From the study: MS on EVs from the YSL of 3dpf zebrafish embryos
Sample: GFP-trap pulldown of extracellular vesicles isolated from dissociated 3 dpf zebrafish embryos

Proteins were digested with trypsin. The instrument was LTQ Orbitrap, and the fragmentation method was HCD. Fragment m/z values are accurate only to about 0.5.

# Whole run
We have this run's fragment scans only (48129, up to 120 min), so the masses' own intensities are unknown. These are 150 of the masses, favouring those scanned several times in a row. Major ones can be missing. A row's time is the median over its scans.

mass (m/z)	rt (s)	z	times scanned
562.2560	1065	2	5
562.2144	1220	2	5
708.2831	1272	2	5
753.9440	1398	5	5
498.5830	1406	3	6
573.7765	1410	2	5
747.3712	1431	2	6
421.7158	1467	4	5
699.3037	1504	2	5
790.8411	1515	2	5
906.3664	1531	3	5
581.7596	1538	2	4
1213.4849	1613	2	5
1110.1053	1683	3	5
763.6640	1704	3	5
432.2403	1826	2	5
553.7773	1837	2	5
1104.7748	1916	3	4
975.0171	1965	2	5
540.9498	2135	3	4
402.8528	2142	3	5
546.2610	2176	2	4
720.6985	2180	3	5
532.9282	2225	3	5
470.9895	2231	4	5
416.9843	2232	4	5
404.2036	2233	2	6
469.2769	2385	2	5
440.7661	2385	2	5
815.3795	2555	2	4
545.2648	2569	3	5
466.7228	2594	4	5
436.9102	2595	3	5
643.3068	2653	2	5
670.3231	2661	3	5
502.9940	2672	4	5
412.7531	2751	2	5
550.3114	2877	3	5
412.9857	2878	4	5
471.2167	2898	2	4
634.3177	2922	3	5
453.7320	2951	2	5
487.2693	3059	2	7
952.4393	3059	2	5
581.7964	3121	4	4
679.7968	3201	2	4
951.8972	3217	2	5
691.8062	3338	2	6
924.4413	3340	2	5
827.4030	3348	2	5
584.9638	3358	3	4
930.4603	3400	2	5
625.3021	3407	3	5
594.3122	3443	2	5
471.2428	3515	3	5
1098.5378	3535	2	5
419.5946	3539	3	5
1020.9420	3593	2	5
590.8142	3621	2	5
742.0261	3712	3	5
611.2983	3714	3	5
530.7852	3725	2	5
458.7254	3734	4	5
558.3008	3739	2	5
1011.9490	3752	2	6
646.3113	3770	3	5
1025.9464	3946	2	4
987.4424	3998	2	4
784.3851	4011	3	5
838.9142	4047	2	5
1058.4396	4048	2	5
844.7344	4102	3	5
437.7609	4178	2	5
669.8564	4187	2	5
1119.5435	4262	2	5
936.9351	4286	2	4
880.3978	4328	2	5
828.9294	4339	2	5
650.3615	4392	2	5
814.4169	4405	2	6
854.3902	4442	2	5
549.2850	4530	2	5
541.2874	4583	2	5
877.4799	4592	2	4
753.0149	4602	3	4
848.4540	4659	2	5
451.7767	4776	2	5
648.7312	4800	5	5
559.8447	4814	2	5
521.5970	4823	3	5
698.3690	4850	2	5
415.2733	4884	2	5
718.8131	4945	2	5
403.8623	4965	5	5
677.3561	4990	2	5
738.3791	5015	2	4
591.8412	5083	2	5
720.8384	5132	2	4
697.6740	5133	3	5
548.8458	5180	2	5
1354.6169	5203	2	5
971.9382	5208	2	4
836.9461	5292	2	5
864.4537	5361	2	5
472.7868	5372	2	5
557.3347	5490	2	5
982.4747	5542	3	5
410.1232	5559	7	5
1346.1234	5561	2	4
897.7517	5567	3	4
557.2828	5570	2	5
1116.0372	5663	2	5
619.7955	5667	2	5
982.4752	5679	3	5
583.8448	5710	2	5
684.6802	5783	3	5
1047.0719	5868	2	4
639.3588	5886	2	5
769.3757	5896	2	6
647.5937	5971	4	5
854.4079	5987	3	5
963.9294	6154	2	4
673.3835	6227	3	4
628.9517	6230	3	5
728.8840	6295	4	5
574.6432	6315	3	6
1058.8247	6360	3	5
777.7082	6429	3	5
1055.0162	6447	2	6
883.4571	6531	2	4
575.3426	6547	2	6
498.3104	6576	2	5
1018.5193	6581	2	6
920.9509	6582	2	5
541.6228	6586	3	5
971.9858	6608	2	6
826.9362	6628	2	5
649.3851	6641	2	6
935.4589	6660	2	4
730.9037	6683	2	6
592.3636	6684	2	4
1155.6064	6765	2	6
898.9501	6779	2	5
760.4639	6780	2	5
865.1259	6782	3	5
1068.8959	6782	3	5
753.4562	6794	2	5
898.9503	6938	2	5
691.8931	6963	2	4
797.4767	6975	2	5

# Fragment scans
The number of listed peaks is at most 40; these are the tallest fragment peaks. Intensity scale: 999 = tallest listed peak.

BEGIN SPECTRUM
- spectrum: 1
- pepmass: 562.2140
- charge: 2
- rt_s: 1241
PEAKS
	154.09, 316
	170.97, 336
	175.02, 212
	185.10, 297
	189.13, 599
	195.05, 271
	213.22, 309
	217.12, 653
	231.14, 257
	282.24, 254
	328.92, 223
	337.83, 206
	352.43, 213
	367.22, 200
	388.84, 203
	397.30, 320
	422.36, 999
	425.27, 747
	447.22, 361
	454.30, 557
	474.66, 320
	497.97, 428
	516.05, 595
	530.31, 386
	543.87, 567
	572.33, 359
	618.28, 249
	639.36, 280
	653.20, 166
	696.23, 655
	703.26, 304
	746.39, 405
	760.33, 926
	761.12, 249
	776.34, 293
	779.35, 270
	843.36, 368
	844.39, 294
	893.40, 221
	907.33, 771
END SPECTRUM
Top candidate: SEM[Oxidation]GMM[Oxidation]SYR
How sure: 0.85
Runners-up: SEMGM[Oxidation]M[Oxidation]SYR (0.10)
The site of the modification is ambiguous.
Labelled peaks, assuming the first:
m/z 175.02: y1
m/z 425.27: y3
m/z 572.33: y4
m/z 703.26: y5
m/z 352.43: y5(2+)
m/z 760.33: y6
m/z 907.33: y7
m/z 454.30: y7(2+)
m/z 217.12: b2
m/z 189.13: a2

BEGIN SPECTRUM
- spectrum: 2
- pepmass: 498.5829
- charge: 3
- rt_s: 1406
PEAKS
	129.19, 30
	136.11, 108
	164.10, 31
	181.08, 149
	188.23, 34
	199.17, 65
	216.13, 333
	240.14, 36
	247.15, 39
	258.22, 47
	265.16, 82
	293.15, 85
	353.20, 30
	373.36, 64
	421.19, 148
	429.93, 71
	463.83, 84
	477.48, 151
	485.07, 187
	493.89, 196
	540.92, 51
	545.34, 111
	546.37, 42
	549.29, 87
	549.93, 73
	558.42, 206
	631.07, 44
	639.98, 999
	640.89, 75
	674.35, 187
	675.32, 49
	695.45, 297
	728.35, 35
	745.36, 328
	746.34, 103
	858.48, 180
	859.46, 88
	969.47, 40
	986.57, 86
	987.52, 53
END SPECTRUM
Top candidate: SQYEQLAEQNRK
How sure: 0.99
Labelled peaks:
m/z 545.34: y4
m/z 674.35: y5
m/z 745.36: y6
m/z 373.36: y6(2+)
m/z 858.48: y7
m/z 429.93: y7(2+)
m/z 986.57: y8
m/z 493.89: y8(2+)
m/z 558.42: y9(2+)
m/z 639.98: y10(2+)
m/z 216.13: b2
m/z 129.19: y1-18
m/z 728.35: y6-17
m/z 549.29: y9-18(2+)
m/z 199.17: b2-17
m/z 188.23: a2
m/z 136.11: Y immonium
m/z 546.37: y4 isotope
m/z 675.32: y5 isotope
m/z 746.34: y6 isotope
m/z 859.46: y7 isotope
m/z 987.52: y8 isotope

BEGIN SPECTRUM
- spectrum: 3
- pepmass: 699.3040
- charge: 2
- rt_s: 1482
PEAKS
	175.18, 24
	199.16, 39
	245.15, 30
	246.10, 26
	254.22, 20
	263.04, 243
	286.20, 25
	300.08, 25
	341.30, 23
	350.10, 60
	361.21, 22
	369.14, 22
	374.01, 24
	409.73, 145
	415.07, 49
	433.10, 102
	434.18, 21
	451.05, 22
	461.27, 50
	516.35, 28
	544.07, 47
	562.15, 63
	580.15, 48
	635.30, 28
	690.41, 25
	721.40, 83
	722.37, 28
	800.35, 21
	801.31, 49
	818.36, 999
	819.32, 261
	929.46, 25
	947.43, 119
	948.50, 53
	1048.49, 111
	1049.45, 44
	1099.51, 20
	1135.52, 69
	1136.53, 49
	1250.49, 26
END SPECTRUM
Top candidate: M[Oxidation]DSTEPPYSQAR
How sure: 0.99
Labelled peaks:
m/z 175.18: y1
m/z 461.27: y4
m/z 721.40: y6
m/z 361.21: y6(2+)
m/z 818.36: y7
m/z 409.73: y7(2+)
m/z 947.43: y8
m/z 1048.49: y9
m/z 1135.52: y10
m/z 1250.49: y11
m/z 263.04: b2
m/z 350.10: b3
m/z 451.05: b4
m/z 580.15: b5
m/z 800.35: y7-18
m/z 801.31: y7-17
m/z 929.46: y8-18
m/z 245.15: b2-18
m/z 433.10: b4-18
m/z 562.15: b5-18
m/z 690.41: precursor-18(2+)
m/z 434.18: b4-18 isotope
m/z 722.37: y6 isotope
m/z 819.32: y7 isotope
m/z 948.50: y8 isotope
m/z 1049.45: y9 isotope
m/z 1136.53: y10 isotope

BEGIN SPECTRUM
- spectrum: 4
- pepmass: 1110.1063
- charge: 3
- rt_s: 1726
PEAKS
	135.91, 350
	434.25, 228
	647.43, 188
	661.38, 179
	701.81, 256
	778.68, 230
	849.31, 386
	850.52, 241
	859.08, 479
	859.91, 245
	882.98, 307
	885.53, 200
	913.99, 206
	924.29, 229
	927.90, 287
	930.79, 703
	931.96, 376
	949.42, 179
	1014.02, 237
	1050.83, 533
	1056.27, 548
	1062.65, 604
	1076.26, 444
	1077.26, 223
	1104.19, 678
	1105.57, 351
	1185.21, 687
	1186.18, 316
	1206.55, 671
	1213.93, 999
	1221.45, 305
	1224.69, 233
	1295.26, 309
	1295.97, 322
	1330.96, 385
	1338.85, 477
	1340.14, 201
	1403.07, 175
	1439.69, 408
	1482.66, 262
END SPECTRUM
Top candidate: GSYGSGGSSYGSGGGSYGSGGGGGGH[Oxidation]GSYGSGSSSGGYR
How sure: 0.35
Labelled peaks:
m/z 1221.45: y13
m/z 859.08: y20(2+)
m/z 930.79: y22(2+)
m/z 1056.27: y24(2+)
m/z 1185.21: y28(2+)
m/z 1213.93: y29(2+)
m/z 1295.26: y30(2+)
m/z 1338.85: y31(2+)
m/z 1482.66: y35(2+)
m/z 949.42: b24(2+)
m/z 885.53: b10-18
m/z 434.25: y4-18 or b5-18
m/z 135.91: Y immonium

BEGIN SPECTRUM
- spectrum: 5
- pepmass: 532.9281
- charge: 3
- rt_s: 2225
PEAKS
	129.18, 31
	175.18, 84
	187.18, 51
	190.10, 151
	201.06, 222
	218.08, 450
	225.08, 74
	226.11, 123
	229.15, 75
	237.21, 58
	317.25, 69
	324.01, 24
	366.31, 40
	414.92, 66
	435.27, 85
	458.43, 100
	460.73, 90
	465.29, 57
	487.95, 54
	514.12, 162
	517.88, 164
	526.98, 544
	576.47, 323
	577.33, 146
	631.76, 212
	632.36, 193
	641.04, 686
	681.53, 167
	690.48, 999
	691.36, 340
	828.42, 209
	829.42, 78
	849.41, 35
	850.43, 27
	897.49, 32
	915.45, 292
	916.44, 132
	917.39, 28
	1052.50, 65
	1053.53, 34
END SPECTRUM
Top candidate: GC[Carbamidomethyl]VEVHSHNAAFIR
How sure: 0.99
Labelled peaks:
m/z 175.18: y1
m/z 435.27: y3
m/z 577.33: y5
m/z 691.36: y6
m/z 828.42: y7
m/z 414.92: y7(2+)
m/z 915.45: y8
m/z 458.43: y8(2+)
m/z 1052.50: y9
m/z 576.47: y10(2+)
m/z 641.04: y11(2+)
m/z 690.48: y12(2+)
m/z 460.73: y12(3+)
m/z 514.12: y13(3+)
m/z 218.08: b2
m/z 317.25: b3
m/z 897.49: y8-18
m/z 517.88: y9-18(2+)
m/z 631.76: y11-18(2+)
m/z 681.53: y12-18(2+)
m/z 201.06: b2-17
m/z 190.10: a2
m/z 829.42: y7 isotope
m/z 916.44: y8 isotope
m/z 1053.53: y9 isotope

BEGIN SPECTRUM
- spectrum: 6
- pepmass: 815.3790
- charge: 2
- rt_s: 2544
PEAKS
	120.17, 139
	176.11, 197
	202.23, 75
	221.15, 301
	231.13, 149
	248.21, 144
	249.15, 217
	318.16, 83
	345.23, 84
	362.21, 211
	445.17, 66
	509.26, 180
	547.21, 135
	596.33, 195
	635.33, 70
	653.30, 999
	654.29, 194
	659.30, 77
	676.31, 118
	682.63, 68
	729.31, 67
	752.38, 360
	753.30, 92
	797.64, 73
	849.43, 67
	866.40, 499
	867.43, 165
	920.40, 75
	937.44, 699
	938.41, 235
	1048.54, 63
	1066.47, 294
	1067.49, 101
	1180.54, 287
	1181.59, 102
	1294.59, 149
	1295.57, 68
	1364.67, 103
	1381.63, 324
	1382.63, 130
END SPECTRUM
Top candidate: FTSNNEANVGSFNTK
How sure: 0.99
Labelled peaks:
m/z 248.21: y2
m/z 362.21: y3
m/z 509.26: y4
m/z 596.33: y5
m/z 653.30: y6
m/z 752.38: y7
m/z 866.40: y8
m/z 937.44: y9
m/z 1066.47: y10
m/z 1180.54: y11
m/z 1294.59: y12
m/z 1381.63: y13
m/z 249.15: b2
m/z 1382.63: b13
m/z 345.23: y3-17
m/z 635.33: y6-18
m/z 849.43: y8-17
m/z 920.40: y9-17
m/z 1048.54: y10-18
m/z 318.16: b3-18
m/z 547.21: b5-17
m/z 676.31: b6-17
m/z 221.15: a2
m/z 231.13: b2-18 or y2-17
m/z 1364.67: b13-18 or y13-17
m/z 654.29: y6 isotope
m/z 753.30: y7 isotope
m/z 867.43: y8 isotope
m/z 938.41: y9 isotope
m/z 1067.49: y10 isotope
m/z 1181.59: y11 isotope
m/z 1295.57: y12 isotope

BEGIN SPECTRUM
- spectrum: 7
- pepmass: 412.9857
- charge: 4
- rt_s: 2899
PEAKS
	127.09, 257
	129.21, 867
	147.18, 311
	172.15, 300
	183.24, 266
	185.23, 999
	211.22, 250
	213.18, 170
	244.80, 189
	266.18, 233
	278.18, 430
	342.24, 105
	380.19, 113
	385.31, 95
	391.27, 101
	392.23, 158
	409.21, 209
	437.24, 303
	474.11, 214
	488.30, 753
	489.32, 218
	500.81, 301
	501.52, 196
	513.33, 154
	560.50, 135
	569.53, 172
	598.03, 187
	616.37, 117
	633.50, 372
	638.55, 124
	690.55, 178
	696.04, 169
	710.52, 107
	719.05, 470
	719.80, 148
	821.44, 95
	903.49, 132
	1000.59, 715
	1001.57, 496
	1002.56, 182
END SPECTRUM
Top candidate: VLGNAGHPSSLKPIMK
How sure: 0.99
Labelled peaks:
m/z 147.18: y1
m/z 278.18: y2
m/z 391.27: y3
m/z 488.30: y4
m/z 244.80: y4(2+)
m/z 616.37: y5
m/z 903.49: y8
m/z 1000.59: y9
m/z 500.81: y9(2+)
m/z 569.53: y10(2+)
m/z 380.19: y10(3+)
m/z 598.03: y11(2+)
m/z 633.50: y12(2+)
m/z 690.55: y13(2+)
m/z 719.05: y14(2+)
m/z 213.18: b2
m/z 129.21: y1-18
m/z 560.50: y10-18(2+)
m/z 437.24: b5-18
m/z 185.23: a2
m/z 489.32: y4 isotope
m/z 1001.57: y9 isotope

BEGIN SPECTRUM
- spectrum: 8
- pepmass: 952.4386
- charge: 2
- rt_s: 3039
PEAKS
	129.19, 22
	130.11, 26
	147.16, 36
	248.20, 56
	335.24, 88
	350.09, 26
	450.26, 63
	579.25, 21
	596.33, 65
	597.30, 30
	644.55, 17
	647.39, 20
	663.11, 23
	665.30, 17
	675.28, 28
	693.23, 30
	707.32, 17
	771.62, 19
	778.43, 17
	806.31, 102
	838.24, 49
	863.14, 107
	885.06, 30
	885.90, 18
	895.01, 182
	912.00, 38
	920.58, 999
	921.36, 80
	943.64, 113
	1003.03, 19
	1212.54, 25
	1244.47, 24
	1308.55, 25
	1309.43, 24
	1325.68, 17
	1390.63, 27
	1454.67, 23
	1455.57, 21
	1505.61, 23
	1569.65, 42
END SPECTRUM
Top candidate: DNPLRPEEM[Oxidation]NLEDSTK
How sure: 0.99
Labelled peaks:
m/z 147.16: y1
m/z 248.20: y2
m/z 335.24: y3
m/z 450.26: y4
m/z 806.31: y7
m/z 895.01: y15(2+)
m/z 596.33: b5
m/z 693.23: b6
m/z 1212.54: b10
m/z 1325.68: b11
m/z 1454.67: b12
m/z 1569.65: b13
m/z 129.19: y1-18
m/z 130.11: y1-17
m/z 943.64: precursor-18(2+)
m/z 597.30: b5 isotope
m/z 1455.57: b12 isotope

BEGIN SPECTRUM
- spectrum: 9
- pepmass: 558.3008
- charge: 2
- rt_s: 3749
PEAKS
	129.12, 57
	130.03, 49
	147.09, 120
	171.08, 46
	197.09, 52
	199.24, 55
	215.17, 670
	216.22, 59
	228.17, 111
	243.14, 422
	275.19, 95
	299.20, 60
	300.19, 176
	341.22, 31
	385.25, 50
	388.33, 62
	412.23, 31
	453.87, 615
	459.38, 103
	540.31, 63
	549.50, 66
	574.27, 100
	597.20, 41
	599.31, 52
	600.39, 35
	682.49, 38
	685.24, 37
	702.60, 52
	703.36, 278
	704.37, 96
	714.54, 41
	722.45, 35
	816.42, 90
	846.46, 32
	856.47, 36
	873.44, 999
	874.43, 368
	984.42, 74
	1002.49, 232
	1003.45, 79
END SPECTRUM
Top candidate: LEGLEDALQK
How sure: 0.99
Labelled peaks:
m/z 147.09: y1
m/z 275.19: y2
m/z 388.33: y3
m/z 459.38: y4
m/z 574.27: y5
m/z 703.36: y6
m/z 816.42: y7
m/z 873.44: y8
m/z 1002.49: y9
m/z 243.14: b2
m/z 300.19: b3
m/z 129.12: y1-18
m/z 856.47: y8-17
m/z 984.42: y9-18
m/z 215.17: a2
m/z 385.25: a4
m/z 549.50: precursor-18(2+)
m/z 704.37: y6 isotope
m/z 874.43: y8 isotope
m/z 1003.45: y9 isotope

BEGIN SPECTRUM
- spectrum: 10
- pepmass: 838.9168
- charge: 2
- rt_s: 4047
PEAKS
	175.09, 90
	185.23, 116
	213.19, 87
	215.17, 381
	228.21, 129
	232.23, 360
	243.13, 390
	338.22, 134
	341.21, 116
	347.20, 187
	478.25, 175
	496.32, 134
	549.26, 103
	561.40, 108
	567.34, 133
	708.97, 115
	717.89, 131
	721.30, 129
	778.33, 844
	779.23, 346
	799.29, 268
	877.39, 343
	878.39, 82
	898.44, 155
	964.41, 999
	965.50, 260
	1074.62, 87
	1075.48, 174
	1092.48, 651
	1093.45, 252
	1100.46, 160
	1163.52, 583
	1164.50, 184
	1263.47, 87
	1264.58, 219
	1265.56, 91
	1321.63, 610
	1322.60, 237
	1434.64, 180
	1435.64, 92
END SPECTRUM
Top candidate: EILGTAQSVGC[Carbamidomethyl]TIDGR
How sure: 0.99
Labelled peaks:
m/z 175.09: y1
m/z 232.23: y2
m/z 347.20: y3
m/z 561.40: y5
m/z 721.30: y6
m/z 778.33: y7
m/z 877.39: y8
m/z 964.41: y9
m/z 1092.48: y10
m/z 1163.52: y11
m/z 1264.58: y12
m/z 1321.63: y13
m/z 1434.64: y14
m/z 717.89: y14(2+)
m/z 243.13: b2
m/z 1075.48: y10-17
m/z 708.97: y14-18(2+)
m/z 338.22: b3-18
m/z 496.32: b5-18
m/z 567.34: b6-18
m/z 215.17: a2
m/z 779.23: y7 isotope
m/z 878.39: y8 isotope
m/z 965.50: y9 isotope
m/z 1093.45: y10 isotope
m/z 1164.50: y11 isotope
m/z 1265.56: y12 isotope
m/z 1322.60: y13 isotope
m/z 1435.64: y14 isotope

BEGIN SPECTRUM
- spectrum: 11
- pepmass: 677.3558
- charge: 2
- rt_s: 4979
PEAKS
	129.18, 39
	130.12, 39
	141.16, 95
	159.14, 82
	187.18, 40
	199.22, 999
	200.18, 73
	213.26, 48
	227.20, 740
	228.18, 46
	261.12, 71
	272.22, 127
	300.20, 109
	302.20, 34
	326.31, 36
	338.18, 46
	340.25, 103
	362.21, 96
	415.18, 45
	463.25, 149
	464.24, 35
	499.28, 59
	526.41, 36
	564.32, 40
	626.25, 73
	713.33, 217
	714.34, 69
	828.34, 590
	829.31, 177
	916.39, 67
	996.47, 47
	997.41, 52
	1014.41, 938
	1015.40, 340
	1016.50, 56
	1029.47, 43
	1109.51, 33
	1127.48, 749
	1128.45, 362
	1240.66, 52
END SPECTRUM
Top candidate: LIIWDSYTTNK
How sure: 0.99
Labelled peaks:
m/z 261.12: y2
m/z 362.21: y3
m/z 463.25: y4
m/z 626.25: y5
m/z 713.33: y6
m/z 828.34: y7
m/z 415.18: y7(2+)
m/z 1014.41: y8
m/z 1127.48: y9
m/z 564.32: y9(2+)
m/z 1240.66: y10
m/z 227.20: b2
m/z 340.25: b3
m/z 526.41: b4
m/z 129.18: y1-18
m/z 996.47: y8-18
m/z 997.41: y8-17
m/z 1109.51: y9-18
m/z 199.22: a2
m/z 159.14: W immonium
m/z 464.24: y4 isotope
m/z 714.34: y6 isotope
m/z 829.31: y7 isotope
m/z 1015.40: y8 isotope
m/z 1128.45: y9 isotope

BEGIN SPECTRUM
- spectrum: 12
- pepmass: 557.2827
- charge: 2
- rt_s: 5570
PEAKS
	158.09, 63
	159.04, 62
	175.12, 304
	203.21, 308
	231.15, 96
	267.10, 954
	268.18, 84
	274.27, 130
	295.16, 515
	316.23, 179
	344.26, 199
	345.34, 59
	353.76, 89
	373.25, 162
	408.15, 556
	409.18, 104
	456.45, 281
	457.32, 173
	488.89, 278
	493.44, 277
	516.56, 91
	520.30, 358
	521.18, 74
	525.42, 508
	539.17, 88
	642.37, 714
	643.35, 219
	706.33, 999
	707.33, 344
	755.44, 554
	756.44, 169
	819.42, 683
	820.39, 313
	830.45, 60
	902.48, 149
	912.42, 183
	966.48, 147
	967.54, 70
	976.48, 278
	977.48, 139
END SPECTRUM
Top candidate: M[Oxidation]FLWM[Oxidation]VVR
How sure: 0.99
Labelled peaks:
m/z 175.12: y1
m/z 274.27: y2
m/z 373.25: y3
m/z 520.30: y4
m/z 706.33: y5
m/z 353.76: y5(2+)
m/z 819.42: y6
m/z 966.48: y7
m/z 295.16: b2
m/z 408.15: b3
m/z 158.09: y1-17
m/z 267.10: a2
m/z 159.04: W immonium
m/z 409.18: b3 isotope
m/z 521.18: y4 isotope
m/z 707.33: y5 isotope
m/z 820.39: y6 isotope
m/z 967.54: y7 isotope

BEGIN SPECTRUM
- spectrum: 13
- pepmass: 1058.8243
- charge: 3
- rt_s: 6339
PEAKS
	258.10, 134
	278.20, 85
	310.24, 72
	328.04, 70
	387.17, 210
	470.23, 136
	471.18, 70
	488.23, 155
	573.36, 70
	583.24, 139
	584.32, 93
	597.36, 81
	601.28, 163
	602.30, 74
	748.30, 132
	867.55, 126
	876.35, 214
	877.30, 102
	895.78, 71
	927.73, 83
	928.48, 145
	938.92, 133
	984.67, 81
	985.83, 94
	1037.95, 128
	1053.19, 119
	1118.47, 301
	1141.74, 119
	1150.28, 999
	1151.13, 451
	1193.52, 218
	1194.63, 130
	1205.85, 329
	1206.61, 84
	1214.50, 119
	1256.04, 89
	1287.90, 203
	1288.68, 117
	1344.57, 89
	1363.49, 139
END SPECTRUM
Top candidate: C[Carbamidomethyl]PETLFQPSFIGM[Oxidation]ESAGIHETAYNSIMK
How sure: 0.50
Runners-up: C[Carbamidomethyl]PETLFQPSFIGM[Oxidation]ESAGIHETTYNGIMK (0.35)
More than one sequence is compatible with the scan.
Labelled peaks, assuming the first:
m/z 278.20: y2
m/z 1193.52: y10
m/z 597.36: y10(2+)
m/z 927.73: y17(2+)
m/z 984.67: y18(2+)
m/z 1150.28: y21(2+)
m/z 1214.50: y22(2+)
m/z 1287.90: y23(2+)
m/z 1344.57: y24(2+)
m/z 258.10: b2
m/z 387.17: b3
m/z 488.23: b4
m/z 601.28: b5
m/z 748.30: b6
m/z 876.35: b7
m/z 470.23: b4-18
m/z 583.24: b5-18
m/z 573.36: a5
m/z 1053.19: precursor-18(3+)
m/z 602.30: b5 isotope
m/z 877.30: b7 isotope
m/z 1194.63: y10 isotope

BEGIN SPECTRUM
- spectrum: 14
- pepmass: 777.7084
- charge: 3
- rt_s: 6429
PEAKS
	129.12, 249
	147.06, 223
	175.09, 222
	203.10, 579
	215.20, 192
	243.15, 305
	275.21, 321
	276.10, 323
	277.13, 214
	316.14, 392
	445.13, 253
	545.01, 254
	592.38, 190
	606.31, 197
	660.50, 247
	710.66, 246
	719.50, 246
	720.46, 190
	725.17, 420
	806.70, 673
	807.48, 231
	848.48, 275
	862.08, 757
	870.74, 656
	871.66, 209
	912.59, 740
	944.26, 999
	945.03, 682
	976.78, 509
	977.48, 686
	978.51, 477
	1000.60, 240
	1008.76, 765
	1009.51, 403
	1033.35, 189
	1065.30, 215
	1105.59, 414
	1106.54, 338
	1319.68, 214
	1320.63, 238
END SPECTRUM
Top candidate: SDLEM[Oxidation]QYETLQEELM[Oxidation]ALKK
How sure: 0.99
Labelled peaks:
m/z 147.06: y1
m/z 275.21: y2
m/z 606.31: y5
m/z 719.50: y6
m/z 848.48: y7
m/z 977.48: y8
m/z 1105.59: y9
m/z 1319.68: y11
m/z 660.50: y11(2+)
m/z 725.17: y12(2+)
m/z 870.74: y14(2+)
m/z 944.26: y15(2+)
m/z 1008.76: y16(2+)
m/z 1065.30: y17(2+)
m/z 710.66: y17(3+)
m/z 203.10: b2
m/z 316.14: b3
m/z 445.13: b4
m/z 592.38: b5
m/z 129.12: y1-18
m/z 175.09: a2
m/z 806.70: y13(2+) or b13(2+)
m/z 978.51: y8 isotope
m/z 1106.54: y9 isotope

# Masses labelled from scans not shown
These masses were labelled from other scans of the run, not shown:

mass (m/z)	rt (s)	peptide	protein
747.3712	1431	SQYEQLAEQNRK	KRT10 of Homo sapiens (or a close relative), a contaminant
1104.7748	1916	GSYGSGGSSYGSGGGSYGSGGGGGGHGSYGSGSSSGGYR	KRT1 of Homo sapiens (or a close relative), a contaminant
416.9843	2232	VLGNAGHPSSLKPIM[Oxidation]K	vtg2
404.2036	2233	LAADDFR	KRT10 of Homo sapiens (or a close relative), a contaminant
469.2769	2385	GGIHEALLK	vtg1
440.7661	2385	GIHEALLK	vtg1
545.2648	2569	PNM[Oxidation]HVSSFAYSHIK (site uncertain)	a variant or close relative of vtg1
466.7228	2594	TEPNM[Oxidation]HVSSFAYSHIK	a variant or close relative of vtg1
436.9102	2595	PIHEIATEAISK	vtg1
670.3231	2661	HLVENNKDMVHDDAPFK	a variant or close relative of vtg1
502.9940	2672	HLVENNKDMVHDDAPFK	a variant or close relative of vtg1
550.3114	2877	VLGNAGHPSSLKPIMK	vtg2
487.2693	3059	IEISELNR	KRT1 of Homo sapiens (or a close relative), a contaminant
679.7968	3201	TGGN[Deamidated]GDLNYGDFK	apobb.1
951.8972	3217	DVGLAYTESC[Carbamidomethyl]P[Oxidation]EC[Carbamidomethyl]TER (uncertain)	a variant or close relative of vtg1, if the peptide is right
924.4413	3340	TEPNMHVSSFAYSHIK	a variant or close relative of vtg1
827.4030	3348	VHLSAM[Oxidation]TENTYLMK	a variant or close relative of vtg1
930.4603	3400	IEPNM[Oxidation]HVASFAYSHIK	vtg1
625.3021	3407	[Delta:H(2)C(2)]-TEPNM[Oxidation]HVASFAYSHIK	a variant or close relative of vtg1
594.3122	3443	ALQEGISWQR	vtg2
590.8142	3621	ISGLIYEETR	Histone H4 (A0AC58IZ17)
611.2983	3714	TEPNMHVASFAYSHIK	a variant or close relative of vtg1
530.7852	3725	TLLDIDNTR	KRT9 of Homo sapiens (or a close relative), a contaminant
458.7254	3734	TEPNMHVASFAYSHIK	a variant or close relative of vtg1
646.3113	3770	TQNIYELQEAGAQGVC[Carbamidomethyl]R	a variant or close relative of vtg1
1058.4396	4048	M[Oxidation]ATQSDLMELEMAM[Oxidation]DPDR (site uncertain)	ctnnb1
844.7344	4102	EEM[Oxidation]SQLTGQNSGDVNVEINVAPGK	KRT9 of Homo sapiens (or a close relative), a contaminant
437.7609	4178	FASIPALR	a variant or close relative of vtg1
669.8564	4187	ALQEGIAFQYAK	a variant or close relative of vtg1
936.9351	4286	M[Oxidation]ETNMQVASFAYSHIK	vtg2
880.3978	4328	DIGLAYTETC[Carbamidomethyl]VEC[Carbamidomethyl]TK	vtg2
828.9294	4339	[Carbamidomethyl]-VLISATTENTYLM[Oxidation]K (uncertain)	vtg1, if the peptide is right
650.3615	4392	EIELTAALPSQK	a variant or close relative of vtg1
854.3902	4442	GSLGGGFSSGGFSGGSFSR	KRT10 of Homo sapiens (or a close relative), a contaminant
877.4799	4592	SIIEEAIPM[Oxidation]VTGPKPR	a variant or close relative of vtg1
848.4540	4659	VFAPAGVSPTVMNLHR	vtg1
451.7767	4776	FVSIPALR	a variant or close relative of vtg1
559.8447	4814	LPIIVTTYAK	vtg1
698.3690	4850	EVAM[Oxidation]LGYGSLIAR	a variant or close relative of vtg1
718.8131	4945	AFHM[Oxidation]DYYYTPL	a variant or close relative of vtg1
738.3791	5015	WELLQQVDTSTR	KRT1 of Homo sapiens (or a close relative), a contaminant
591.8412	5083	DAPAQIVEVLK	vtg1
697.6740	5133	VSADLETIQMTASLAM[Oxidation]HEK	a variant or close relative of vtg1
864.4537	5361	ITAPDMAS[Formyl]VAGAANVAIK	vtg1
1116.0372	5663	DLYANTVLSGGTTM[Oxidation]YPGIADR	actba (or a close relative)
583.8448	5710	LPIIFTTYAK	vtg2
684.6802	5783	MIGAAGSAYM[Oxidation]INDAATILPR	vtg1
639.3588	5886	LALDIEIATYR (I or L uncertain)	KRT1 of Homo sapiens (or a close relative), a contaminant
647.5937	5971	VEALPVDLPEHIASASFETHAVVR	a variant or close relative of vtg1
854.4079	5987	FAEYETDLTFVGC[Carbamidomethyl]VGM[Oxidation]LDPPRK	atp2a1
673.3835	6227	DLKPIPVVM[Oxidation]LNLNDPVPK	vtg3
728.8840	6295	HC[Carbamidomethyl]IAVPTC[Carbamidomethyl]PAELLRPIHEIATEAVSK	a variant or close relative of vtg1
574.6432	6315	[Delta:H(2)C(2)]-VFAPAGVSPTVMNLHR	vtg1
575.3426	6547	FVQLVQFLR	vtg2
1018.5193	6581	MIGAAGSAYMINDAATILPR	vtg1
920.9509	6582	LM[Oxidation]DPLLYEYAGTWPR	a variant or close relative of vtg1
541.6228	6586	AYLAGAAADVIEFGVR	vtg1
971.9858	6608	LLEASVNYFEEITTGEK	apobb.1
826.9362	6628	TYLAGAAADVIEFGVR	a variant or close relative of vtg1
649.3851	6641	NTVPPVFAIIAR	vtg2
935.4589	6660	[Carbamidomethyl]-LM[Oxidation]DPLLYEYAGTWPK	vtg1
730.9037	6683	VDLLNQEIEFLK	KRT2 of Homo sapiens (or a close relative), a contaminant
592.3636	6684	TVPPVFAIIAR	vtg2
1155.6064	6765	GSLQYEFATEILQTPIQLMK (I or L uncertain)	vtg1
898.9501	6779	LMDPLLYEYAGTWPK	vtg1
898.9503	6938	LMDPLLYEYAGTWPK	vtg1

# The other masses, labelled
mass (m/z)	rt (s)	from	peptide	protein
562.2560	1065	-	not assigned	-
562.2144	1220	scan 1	SEM[Oxidation]GMM[Oxidation]SYR (site uncertain)	crybb1l1
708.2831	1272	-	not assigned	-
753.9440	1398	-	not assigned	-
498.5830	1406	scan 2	SQYEQLAEQNRK	KRT10 of Homo sapiens (or a close relative), a contaminant
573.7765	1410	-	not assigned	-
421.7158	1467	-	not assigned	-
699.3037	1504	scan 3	M[Oxidation]DSTEPPYSQAR	eef1a
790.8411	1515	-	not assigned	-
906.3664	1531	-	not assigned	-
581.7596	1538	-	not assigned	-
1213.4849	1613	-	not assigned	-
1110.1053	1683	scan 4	GSYGSGGSSYGSGGGSYGSGGGGGGH[Oxidation]GSYGSGSSSGGYR (only a guess)	KRT1 of Homo sapiens (or a close relative), a contaminant, if the peptide is right
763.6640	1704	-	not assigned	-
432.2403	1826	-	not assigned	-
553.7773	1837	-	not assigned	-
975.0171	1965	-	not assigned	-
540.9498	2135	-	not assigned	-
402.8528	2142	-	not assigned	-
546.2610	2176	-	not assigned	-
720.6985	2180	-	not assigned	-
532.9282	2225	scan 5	GC[Carbamidomethyl]VEVHSHNAAFIR	vtg1
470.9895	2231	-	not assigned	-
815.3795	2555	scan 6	FTSNNEANVGSFNTK	apobb.1
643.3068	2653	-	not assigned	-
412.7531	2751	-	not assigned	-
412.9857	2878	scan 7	VLGNAGHPSSLKPIMK	vtg2
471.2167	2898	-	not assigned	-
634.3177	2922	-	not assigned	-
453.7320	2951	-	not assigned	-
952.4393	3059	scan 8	DNPLRPEEM[Oxidation]NLEDSTK	atp2a1
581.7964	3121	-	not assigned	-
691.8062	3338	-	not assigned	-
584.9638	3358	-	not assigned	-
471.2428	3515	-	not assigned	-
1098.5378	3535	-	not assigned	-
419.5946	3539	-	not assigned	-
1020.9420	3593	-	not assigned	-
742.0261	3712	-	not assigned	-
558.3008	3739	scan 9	LEGLEDALQK	KRT6A of Homo sapiens (or a close relative), a contaminant
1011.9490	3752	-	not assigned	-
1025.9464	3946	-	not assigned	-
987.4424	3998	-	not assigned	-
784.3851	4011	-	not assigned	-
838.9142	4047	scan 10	EILGTAQSVGC[Carbamidomethyl]TIDGR	rpl12
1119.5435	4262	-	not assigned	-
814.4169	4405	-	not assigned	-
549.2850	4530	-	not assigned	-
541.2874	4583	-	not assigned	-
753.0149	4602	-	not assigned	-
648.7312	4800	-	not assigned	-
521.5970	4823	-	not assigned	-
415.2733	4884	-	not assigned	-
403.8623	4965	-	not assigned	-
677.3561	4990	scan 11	LIIWDSYTTNK	gnb1
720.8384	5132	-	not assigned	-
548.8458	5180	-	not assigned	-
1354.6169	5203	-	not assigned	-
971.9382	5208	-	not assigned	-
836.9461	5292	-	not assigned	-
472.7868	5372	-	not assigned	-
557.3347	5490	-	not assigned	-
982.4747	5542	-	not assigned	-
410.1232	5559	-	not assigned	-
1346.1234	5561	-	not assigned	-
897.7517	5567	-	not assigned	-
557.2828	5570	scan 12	M[Oxidation]FLWM[Oxidation]VVR	myhz1.1
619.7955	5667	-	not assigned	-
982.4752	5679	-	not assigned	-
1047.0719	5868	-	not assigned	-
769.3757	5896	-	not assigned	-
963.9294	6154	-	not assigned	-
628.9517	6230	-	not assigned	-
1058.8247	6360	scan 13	C[Carbamidomethyl]PETLFQPSFIGM[Oxidation]ESAGIHETAYNSIMK (uncertain)	actc1b, if the peptide is right
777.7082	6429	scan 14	SDLEM[Oxidation]QYETLQEELM[Oxidation]ALKK	KRT9 of Homo sapiens (or a close relative), a contaminant
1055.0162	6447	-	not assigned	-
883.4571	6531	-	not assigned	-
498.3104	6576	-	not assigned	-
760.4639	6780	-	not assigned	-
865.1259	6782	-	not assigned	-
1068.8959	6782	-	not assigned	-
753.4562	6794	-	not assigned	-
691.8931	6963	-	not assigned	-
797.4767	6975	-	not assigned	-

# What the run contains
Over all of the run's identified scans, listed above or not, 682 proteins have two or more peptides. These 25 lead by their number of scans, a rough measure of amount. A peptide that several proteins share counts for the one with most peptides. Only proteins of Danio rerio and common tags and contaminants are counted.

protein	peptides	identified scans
Vitellogenin 1 (vtg1, Q1LWN2)	412	3855
Vitellogenin 2 (vtg2, Q1MTC4)	124	690
Apolipoprotein Bb, tandem duplicate 1 isoform X1 (apobb.1, A0A8M2B7H0)	163	470
Keratin, type II cytoskeletal 1 (KRT1, P04264, Homo sapiens), a common contaminant	80	424
Calcium-transporting ATPase (atp2a1, Q642Z0)	68	323
Keratin, type I cytoskeletal 10 (KRT10, P13645, Homo sapiens), a common contaminant	53	270
Keratin, type II cytoskeletal 2 epidermal (KRT2, P35908, Homo sapiens), a common contaminant	55	241
Myosin, heavy polypeptide 1.1, skeletal muscle (myhz1.1, B8A568)	111	237
Keratin, type I cytoskeletal 9 (KRT9, P35527, Homo sapiens), a common contaminant	52	223
Titin isoform X1 (ttn.2, A0AC58GHF7)	181	191
Apolipoprotein B-100 (apoba, A0A8N7T7N7)	92	121
Titin isoform X4 (ttn.1, A0AC58GHI6)	85	86
Histone cluster 1 H2A family member 4 (hist1h2a4, A0AC58IZF0)	15	85
Trypsin (P00761, Sus scrofa), a common contaminant	16	84
Actin alpha cardiac muscle 1b (actc1b, Q9I8V1)	18	82
Vitellogenin 3, phosvitinless isoform X1 (vtg3, A0AC58GPD5)	33	81
Beta-crystallin B1 (crybb1, Q6DGZ8)	15	81
Sodium/potassium-transporting ATPase subunit alpha (atp1a1a.1, Q9DGL6)	46	78
Histone H4 (LOC141381029, A0AC58IZ17)	10	66
Myosin-9a isoform X1 (myh9a, A0A8M2BD16)	42	62
Small ribosomal subunit protein eS4 (rps4x, Q642H9)	16	52
Actin, cytoplasmic 1 (actba, Q7ZVI7)	19	50
Tubulin beta chain (tubb4b, Q6P5M9)	25	49
Keratin, type I cytoskeletal 14 (KRT14, P02533, Homo sapiens), a common contaminant	22	48
Keratin, type II cytoskeletal 5 (KRT5, P13647, Homo sapiens), a common contaminant	18	48